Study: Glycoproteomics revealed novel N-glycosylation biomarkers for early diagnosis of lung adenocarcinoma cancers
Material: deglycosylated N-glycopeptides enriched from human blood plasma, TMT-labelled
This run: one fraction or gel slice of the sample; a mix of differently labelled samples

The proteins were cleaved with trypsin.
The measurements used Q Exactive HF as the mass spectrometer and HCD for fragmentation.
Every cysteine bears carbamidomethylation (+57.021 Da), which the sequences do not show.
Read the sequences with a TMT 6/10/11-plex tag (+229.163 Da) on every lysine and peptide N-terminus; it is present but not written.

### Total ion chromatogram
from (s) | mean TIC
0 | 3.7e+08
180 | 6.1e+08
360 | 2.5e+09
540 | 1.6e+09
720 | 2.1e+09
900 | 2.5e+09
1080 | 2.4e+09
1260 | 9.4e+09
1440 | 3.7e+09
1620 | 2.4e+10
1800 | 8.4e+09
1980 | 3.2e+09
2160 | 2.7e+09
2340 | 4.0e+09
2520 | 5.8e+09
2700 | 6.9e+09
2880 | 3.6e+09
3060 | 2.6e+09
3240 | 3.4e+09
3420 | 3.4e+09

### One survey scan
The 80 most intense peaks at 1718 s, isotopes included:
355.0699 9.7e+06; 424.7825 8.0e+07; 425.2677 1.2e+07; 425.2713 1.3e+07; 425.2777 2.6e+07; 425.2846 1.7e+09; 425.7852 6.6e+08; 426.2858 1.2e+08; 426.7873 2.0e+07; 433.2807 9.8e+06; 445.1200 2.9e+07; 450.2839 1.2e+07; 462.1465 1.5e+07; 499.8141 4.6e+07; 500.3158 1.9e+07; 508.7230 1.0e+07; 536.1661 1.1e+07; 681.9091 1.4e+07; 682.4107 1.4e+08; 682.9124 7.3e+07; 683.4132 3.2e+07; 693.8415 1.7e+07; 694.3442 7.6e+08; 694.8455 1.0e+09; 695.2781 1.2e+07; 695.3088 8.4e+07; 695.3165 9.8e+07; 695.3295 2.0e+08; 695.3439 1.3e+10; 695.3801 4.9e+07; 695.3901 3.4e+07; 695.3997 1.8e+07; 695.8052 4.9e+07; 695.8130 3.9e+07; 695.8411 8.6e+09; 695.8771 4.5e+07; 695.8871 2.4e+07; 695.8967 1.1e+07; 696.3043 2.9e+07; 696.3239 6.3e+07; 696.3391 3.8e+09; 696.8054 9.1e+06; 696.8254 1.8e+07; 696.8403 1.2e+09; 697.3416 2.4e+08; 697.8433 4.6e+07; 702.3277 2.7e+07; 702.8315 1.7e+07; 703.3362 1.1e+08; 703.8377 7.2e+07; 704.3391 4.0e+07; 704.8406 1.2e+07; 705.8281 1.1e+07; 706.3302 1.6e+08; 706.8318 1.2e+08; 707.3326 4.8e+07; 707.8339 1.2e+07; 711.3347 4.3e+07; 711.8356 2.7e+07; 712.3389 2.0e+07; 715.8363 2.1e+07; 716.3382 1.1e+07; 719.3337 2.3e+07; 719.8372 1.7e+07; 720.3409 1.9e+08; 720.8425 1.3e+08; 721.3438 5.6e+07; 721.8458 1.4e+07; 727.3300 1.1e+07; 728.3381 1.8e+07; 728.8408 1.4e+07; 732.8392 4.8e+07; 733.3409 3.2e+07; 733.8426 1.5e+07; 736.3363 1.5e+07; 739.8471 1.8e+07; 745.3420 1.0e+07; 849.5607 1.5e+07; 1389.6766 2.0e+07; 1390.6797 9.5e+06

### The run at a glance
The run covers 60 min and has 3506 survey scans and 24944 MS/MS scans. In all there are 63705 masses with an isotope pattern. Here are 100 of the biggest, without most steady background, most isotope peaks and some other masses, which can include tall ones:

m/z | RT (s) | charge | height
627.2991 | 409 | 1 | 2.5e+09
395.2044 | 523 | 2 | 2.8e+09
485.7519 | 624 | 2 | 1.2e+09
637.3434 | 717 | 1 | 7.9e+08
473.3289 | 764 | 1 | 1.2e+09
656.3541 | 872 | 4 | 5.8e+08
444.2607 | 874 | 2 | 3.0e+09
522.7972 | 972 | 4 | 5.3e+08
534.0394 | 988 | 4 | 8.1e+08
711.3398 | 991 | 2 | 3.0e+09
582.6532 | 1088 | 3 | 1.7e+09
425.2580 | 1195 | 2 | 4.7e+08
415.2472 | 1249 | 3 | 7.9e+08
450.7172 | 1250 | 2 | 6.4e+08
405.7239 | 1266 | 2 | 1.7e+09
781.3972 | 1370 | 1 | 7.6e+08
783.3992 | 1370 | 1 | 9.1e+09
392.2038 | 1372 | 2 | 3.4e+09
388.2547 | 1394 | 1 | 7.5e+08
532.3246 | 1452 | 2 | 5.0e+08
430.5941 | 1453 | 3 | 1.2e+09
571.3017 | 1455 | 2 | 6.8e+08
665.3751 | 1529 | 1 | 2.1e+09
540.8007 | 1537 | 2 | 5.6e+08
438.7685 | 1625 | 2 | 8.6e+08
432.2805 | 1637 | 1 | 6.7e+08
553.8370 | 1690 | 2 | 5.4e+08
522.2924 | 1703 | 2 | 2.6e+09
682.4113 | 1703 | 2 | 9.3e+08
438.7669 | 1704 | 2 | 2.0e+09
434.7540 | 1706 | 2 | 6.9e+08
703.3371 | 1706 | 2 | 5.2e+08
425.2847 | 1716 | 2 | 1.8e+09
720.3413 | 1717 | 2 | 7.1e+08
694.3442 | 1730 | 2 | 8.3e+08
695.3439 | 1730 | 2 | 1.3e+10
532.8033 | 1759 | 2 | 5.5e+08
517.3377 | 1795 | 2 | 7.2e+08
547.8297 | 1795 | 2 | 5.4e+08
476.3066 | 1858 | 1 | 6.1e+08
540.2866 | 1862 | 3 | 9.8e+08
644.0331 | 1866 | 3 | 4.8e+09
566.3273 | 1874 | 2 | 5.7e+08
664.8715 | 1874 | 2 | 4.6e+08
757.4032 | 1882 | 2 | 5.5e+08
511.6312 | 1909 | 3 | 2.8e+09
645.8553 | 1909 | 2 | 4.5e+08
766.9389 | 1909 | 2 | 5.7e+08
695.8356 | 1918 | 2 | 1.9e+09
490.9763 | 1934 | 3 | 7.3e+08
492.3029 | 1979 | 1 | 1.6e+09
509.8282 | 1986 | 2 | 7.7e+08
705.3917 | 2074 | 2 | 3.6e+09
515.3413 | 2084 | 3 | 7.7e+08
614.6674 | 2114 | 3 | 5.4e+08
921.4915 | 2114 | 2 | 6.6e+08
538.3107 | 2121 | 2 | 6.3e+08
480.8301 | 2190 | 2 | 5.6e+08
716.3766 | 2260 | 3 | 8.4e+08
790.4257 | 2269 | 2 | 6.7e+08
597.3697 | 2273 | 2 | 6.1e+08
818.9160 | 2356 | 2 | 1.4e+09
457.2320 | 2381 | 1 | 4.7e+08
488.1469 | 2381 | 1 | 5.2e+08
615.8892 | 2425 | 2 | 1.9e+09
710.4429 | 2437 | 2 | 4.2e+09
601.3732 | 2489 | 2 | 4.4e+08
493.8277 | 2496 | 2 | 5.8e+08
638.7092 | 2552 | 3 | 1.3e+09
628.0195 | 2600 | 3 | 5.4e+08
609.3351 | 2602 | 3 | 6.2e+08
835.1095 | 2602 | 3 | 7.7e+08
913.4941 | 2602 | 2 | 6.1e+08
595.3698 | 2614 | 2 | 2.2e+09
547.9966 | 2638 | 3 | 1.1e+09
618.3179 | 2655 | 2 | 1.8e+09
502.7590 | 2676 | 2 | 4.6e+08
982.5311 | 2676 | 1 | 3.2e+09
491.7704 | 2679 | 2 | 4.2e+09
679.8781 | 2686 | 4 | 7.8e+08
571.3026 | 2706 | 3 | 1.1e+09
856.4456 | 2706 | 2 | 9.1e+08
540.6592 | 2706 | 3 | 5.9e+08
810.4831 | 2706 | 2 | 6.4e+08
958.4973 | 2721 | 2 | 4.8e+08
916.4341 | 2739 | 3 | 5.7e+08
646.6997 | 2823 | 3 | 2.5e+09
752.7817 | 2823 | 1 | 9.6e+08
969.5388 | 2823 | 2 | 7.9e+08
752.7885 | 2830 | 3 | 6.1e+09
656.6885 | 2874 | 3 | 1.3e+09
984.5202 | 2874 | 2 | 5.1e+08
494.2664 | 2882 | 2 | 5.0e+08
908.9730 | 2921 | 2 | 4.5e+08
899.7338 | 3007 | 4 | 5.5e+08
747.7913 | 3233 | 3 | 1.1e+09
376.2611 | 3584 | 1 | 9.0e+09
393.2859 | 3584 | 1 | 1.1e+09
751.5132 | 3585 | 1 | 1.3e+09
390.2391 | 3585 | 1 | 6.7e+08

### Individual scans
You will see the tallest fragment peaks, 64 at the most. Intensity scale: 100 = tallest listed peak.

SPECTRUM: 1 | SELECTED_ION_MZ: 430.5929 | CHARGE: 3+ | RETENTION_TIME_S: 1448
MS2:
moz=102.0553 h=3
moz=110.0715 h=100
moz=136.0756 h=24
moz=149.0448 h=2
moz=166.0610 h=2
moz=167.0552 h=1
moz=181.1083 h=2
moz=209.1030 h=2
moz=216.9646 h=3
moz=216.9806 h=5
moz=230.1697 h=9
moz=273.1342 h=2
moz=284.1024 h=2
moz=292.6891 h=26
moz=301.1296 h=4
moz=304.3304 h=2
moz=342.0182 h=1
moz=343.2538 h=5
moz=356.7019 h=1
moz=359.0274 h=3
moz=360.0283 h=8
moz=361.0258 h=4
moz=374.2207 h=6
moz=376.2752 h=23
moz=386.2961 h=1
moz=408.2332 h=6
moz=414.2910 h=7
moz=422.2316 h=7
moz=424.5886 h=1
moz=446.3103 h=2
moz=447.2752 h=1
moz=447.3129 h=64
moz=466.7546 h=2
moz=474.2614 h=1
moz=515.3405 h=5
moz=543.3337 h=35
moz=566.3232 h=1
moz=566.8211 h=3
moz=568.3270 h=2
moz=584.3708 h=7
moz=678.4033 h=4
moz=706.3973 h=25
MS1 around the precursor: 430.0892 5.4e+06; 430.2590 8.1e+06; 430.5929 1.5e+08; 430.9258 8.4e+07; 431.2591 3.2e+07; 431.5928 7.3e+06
Peak labels:
  102.0553 imm. E
  110.0715 imm. H
  136.0756 imm. Y
  181.1083 internal-HA-CO
  209.1030 internal-HA
  230.1697 cleaved tag
  273.1342 internal-YH-CO
  292.6891 y(3)++
  301.1296 internal-YH
  343.2538 b(1)+
  374.2207 y(4)++
  376.2752 y(1)+
  386.2961 a(2)+
  414.2910 b(2)+
  422.2316 b(5)++
  424.5886 parent-H2O+++
  447.3129 y(2)+
  474.2614 y(6)++
  515.3405 a(3)+
  543.3337 b(3)+
  584.3708 y(3)+
  678.4033 a(4)+
  706.3973 b(4)+
Best candidate: LAEYHAK
Posterior probability: 98%

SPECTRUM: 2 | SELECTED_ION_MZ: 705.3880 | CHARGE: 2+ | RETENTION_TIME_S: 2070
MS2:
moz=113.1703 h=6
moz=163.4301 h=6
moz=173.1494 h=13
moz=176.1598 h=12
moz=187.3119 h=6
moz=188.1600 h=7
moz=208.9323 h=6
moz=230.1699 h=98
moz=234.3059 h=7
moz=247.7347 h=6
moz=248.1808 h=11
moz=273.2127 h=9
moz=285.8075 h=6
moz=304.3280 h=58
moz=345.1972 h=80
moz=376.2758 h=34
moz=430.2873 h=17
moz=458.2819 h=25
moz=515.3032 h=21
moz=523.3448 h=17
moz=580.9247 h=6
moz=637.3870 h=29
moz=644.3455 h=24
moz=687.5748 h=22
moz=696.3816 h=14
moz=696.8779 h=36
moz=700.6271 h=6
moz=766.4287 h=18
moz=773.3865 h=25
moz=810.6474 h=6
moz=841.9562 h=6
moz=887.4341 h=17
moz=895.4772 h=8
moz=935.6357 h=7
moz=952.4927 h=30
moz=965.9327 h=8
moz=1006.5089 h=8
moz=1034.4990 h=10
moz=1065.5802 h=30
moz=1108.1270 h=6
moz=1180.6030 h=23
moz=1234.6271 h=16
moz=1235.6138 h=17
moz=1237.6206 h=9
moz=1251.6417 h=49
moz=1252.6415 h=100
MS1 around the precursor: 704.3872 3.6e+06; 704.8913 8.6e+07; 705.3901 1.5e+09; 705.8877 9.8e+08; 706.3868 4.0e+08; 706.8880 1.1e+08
Peak labels:
  230.1699 cleaved tag
  345.1972 b(1)+
  376.2758 y(1)+
  430.2873 a(2)+
  458.2819 b(2)+
  515.3032 b(3)+
  523.3448 y(2)+
  637.3870 y(3)+
  644.3455 b(4)+
  696.3816 parent-H2O++
  696.8779 parent-NH3++
  766.4287 y(4)+
  773.3865 b(5)+
  887.4341 b(6)+
  895.4772 y(5)+
  952.4927 y(6)+
  1006.5089 a(7)+
  1034.4990 b(7)+
  1065.5802 y(7)+
Best candidate: DLGEENFK
Posterior probability: 99%

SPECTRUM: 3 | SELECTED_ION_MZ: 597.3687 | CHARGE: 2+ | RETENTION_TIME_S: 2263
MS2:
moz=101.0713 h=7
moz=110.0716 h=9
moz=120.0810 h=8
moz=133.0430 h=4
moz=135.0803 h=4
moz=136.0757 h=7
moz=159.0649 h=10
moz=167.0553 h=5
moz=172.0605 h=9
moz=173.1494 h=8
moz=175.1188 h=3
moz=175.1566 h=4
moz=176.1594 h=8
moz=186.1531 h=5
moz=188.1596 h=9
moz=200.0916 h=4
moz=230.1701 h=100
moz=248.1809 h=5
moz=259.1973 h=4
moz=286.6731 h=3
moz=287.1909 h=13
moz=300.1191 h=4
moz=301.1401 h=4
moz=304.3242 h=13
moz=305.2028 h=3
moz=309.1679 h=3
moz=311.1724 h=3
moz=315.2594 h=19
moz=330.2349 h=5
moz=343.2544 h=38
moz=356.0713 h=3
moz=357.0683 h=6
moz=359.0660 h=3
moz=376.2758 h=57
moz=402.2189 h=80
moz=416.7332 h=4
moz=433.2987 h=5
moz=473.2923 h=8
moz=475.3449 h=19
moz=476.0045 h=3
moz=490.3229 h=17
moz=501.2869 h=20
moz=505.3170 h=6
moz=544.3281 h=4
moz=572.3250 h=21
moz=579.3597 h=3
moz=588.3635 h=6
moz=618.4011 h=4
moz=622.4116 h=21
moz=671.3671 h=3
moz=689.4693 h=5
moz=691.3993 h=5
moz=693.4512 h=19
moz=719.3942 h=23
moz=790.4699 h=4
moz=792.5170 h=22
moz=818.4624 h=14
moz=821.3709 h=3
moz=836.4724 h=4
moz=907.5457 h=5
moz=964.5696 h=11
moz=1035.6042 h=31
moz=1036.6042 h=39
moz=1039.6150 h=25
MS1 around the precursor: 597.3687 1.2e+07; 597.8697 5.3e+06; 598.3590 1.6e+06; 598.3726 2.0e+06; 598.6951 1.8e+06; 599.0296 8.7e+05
Peak labels:
  120.0810 imm. F
  230.1701 cleaved tag
  259.1973 a(1)+
  287.1909 b(1)+
  376.2758 y(1)+
  402.2189 b(2)+
  473.2923 a(3)+
  475.3449 y(2)+
  501.2869 b(3)+
  544.3281 a(4)+
  572.3250 b(4)+
  588.3635 parent-H2O++
  622.4116 y(3)+
  691.3993 a(5)+
  693.4512 y(4)+
  719.3942 b(5)+
  790.4699 a(6)+
  792.5170 y(5)+
  818.4624 b(6)+
  907.5457 y(6)+
Best candidate: GDVAFVK
Posterior probability: 99%

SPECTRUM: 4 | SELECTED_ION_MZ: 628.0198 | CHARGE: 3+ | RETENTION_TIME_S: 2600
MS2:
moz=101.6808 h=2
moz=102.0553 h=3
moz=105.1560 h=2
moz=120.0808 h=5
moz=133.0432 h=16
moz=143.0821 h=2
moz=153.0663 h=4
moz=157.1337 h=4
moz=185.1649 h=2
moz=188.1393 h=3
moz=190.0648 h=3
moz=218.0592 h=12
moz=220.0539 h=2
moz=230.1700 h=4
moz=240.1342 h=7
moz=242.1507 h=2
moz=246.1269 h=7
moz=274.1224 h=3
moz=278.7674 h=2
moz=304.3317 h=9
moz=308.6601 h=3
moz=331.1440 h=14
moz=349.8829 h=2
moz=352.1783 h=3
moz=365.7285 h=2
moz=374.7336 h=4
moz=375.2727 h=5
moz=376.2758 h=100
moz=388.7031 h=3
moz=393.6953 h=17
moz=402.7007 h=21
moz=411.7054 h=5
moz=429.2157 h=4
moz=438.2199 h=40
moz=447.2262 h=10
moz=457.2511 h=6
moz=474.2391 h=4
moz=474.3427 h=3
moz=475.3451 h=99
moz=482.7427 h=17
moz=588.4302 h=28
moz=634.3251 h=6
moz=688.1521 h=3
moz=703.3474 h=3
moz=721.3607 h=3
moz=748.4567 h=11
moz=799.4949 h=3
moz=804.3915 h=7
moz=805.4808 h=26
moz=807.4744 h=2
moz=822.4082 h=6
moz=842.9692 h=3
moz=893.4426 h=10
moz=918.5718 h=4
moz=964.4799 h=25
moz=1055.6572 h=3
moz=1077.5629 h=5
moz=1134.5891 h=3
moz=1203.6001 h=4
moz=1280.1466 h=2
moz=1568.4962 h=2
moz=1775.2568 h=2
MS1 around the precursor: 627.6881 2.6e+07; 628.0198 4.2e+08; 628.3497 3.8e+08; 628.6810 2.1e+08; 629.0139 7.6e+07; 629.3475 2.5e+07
Peak labels:
  102.0553 imm. E
  133.0432 imm. C(cam)
  143.0821 internal-AA
  190.0648 internal-GC-CO
  218.0592 internal-GC
  230.1700 cleaved tag
  242.1507 internal-ALG
  246.1269 internal-CL-CO
  274.1224 internal-CL
  331.1440 internal-LGC
  374.7336 y(4)++
  376.2758 y(1)+
  475.3451 y(2)+
  588.4302 y(3)+
  634.3251 b(4)+
  703.3474 b(5)-H2O+
  721.3607 b(5)+
  748.4567 y(4)+
  804.3915 b(6)-H2O+
  805.4808 y(5)+
  822.4082 b(6)+
  893.4426 b(7)+
  918.5718 y(6)+
  964.4799 b(8)+
  1077.5629 b(9)+
  1134.5891 b(10)+
Best candidate: STSESTAALGCLVK
Posterior probability: 99%

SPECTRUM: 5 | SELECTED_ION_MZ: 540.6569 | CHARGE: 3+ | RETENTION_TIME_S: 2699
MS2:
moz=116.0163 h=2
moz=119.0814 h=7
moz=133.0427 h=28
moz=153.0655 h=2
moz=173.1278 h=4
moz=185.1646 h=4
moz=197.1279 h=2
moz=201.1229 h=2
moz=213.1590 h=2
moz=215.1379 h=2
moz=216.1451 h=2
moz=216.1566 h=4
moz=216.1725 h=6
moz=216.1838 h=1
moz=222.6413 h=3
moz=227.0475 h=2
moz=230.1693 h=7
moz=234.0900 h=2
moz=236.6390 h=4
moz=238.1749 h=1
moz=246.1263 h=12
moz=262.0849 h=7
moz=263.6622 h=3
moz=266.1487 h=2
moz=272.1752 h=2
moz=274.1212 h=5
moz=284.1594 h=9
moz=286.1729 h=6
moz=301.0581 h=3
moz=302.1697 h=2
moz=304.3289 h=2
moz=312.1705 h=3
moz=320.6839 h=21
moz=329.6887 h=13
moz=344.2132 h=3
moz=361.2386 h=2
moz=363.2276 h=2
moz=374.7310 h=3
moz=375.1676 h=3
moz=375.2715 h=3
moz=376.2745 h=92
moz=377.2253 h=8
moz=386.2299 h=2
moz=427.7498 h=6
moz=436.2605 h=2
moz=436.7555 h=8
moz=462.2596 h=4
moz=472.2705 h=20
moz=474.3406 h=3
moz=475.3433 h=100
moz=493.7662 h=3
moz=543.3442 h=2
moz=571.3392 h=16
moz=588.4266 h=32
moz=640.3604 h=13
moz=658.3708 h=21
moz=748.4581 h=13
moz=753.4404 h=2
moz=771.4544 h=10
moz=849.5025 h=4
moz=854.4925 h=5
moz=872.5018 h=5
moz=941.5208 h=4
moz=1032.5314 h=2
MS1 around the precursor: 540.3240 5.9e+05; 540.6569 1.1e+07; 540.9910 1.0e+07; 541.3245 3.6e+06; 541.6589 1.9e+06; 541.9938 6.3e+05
Peak labels:
  133.0427 imm. C(cam)
  173.1278 internal-SL-CO
  185.1646 internal-LV-CO
  197.1279 internal-LT-H2O
  201.1229 internal-SL
  213.1590 internal-LV
  215.1379 internal-LT
  230.1693 cleaved tag
  234.0900 internal-TC-CO
  238.1749 y(2)++
  246.1263 internal-CL-CO
  262.0849 internal-TC
  274.1212 internal-CL
  284.1594 internal-SLT-H2O
  302.1697 internal-SLT
  344.2132 b(1)+
  374.7310 y(4)++
  375.1676 internal-LTC
  376.2745 y(1)+
  472.2705 b(2)+
  475.3433 y(2)+
  543.3442 a(3)+
  571.3392 b(3)+
  588.4266 y(3)+
  640.3604 b(4)-H2O+
  658.3708 b(4)+
  748.4581 y(4)+
  753.4404 b(5)-H2O+
  771.4544 b(5)+
  849.5025 y(5)+
  854.4925 b(6)-H2O+
  872.5018 b(6)+
  1032.5314 b(7)+
Best candidate: NQVSLTCLVK
Posterior probability: 99%

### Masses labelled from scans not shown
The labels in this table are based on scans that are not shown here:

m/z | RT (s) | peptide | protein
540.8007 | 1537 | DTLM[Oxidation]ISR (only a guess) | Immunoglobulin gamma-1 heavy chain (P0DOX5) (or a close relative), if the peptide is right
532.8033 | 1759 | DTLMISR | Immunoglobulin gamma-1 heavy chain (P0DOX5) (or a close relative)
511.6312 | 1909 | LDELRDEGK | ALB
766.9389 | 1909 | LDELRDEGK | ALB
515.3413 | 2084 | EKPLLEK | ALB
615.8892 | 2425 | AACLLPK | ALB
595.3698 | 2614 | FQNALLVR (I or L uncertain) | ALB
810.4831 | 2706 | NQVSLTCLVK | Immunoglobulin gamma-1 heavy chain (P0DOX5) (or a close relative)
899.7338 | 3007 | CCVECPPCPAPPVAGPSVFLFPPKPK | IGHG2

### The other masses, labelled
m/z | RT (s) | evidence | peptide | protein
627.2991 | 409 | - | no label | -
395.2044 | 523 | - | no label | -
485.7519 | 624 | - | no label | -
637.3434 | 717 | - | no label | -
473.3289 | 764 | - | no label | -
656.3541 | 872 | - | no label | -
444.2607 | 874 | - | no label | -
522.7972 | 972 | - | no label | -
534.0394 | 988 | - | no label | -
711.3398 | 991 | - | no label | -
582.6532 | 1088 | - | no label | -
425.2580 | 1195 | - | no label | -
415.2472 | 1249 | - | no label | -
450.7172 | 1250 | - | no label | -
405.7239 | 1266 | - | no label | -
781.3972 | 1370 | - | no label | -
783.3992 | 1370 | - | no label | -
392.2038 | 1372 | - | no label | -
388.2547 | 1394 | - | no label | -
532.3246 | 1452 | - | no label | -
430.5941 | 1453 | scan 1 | LAEYHAK | APOA1
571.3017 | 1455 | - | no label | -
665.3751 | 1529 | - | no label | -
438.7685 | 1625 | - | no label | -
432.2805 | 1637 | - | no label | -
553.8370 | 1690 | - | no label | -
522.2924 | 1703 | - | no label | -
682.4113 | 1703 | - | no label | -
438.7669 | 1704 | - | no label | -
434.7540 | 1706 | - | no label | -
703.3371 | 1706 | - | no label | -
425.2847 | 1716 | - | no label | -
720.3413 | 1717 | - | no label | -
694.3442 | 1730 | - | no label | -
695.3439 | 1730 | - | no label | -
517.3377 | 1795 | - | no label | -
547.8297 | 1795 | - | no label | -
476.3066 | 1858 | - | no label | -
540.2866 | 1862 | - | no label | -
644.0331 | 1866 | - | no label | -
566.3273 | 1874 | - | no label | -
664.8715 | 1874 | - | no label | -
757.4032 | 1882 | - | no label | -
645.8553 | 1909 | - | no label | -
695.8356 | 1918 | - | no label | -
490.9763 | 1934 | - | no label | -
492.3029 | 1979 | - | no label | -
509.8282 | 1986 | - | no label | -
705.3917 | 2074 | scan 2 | DLGEENFK | ALB
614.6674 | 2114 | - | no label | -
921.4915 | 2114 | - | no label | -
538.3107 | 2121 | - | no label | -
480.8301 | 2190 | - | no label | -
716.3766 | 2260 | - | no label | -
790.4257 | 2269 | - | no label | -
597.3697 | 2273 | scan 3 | GDVAFVK | TF (or a close relative)
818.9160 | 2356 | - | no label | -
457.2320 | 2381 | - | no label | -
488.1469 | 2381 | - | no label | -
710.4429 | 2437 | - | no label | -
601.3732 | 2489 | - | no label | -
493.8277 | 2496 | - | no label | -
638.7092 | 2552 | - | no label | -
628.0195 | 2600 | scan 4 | STSESTAALGCLVK | IGHG2 (or a close relative)
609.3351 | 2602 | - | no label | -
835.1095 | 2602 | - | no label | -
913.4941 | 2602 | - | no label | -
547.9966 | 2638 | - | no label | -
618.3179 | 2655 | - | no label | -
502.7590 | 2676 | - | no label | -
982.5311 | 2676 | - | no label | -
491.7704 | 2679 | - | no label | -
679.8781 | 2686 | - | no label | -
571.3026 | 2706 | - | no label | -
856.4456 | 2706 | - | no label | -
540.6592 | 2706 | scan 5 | NQVSLTCLVK | Immunoglobulin gamma-1 heavy chain (P0DOX5) (or a close relative)
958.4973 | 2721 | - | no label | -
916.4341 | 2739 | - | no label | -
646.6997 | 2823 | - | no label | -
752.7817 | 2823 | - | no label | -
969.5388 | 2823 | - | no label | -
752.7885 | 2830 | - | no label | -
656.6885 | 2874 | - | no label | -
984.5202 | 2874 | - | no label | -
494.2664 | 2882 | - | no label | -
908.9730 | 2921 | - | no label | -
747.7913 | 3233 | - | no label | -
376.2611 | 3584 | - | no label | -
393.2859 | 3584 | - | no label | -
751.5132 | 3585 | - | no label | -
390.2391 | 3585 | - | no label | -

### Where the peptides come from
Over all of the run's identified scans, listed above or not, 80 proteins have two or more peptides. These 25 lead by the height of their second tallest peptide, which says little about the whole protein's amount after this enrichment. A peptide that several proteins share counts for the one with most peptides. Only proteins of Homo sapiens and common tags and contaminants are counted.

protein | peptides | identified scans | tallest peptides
Albumin (ALB, P02768) | 52 | 138 | 3.7e+09 3.6e+09 2.8e+09
Immunoglobulin gamma-1 heavy chain (P0DOX5) (or a close relative) | 19 | 62 | 6.4e+08 5.6e+08 2.4e+08
Immunoglobulin heavy constant gamma 2 (IGHG2, P01859) | 11 | 30 | 5.5e+08 5.4e+08 6.6e+07
Serotransferrin (TF, P02787) | 31 | 69 | 6.1e+08 4.2e+08 4.0e+08
Apolipoprotein A-I (APOA1, P02647) | 8 | 24 | 1.2e+09 3.2e+08 2.2e+08
Fibrinogen alpha chain (FGA, P02671) | 15 | 42 | 2.9e+08 2.1e+08 1.9e+08
Haptoglobin (HP, P00738) | 13 | 32 | 4.2e+08 1.3e+08 8.2e+07
Fibrinogen gamma chain (FGG, P02679) | 15 | 36 | 1.6e+08 1.2e+08 1.0e+08
Immunoglobulin heavy constant alpha 1 (IGHA1, P01876) | 6 | 9 | 3.1e+08 1.1e+08 2.2e+07
Vitamin D-binding protein (GC, P02774) | 7 | 10 | 1.1e+08 9.1e+07 6.1e+07
Complement C3 (C3, P01024) | 26 | 35 | 9.3e+07 8.4e+07 8.1e+07
Immunoglobulin heavy constant mu (IGHM, P01871) | 12 | 27 | 6.9e+07 5.8e+07 4.5e+07
Immunoglobulin lambda-1 light chain (P0DOX8) (or a close relative) | 4 | 10 | 8.4e+07 5.5e+07 4.4e+06
Alpha-2-macroglobulin (A2M, P01023) | 29 | 48 | 7.5e+07 5.1e+07 4.5e+07
Apolipoprotein A-II (APOA2, P02652) | 4 | 5 | 7.4e+07 3.8e+07 3.8e+06
Fibrinogen beta chain (FGB, P02675) | 10 | 24 | 1.2e+08 3.3e+07 2.5e+07
Glutathione S-transferase class-mu 26 kDa isozyme (P08515, Schistosoma japonicum) | 5 | 6 | 3.3e+07 3.1e+07 1.9e+07
Alpha-2-HS-glycoprotein (AHSG, P02765) | 3 | 12 | 1.2e+08 2.8e+07 4.6e+05
Hemopexin (HPX, P02790) | 6 | 7 | 3.6e+07 2.8e+07 9.0e+06
Ceruloplasmin (CP, P00450) | 13 | 22 | 3.5e+07 2.6e+07 2.5e+07
Hemoglobin subunit alpha (HBA1, P69905) | 6 | 8 | 3.6e+07 2.6e+07 2.2e+07
Immunoglobulin kappa variable 3-20 (IGKV3-20, P01619) | 2 | 4 | 3.0e+07 2.1e+07
Alpha-1-antitrypsin (SERPINA1, P01009) | 7 | 17 | 1.3e+08 1.8e+07 1.6e+07
Inter-alpha-trypsin inhibitor heavy chain H1 (ITIH1, P19827) | 5 | 6 | 2.4e+07 1.8e+07 2.7e+06
Kininogen-1 (KNG1, P01042) | 7 | 7 | 1.8e+07 1.5e+07 8.0e+06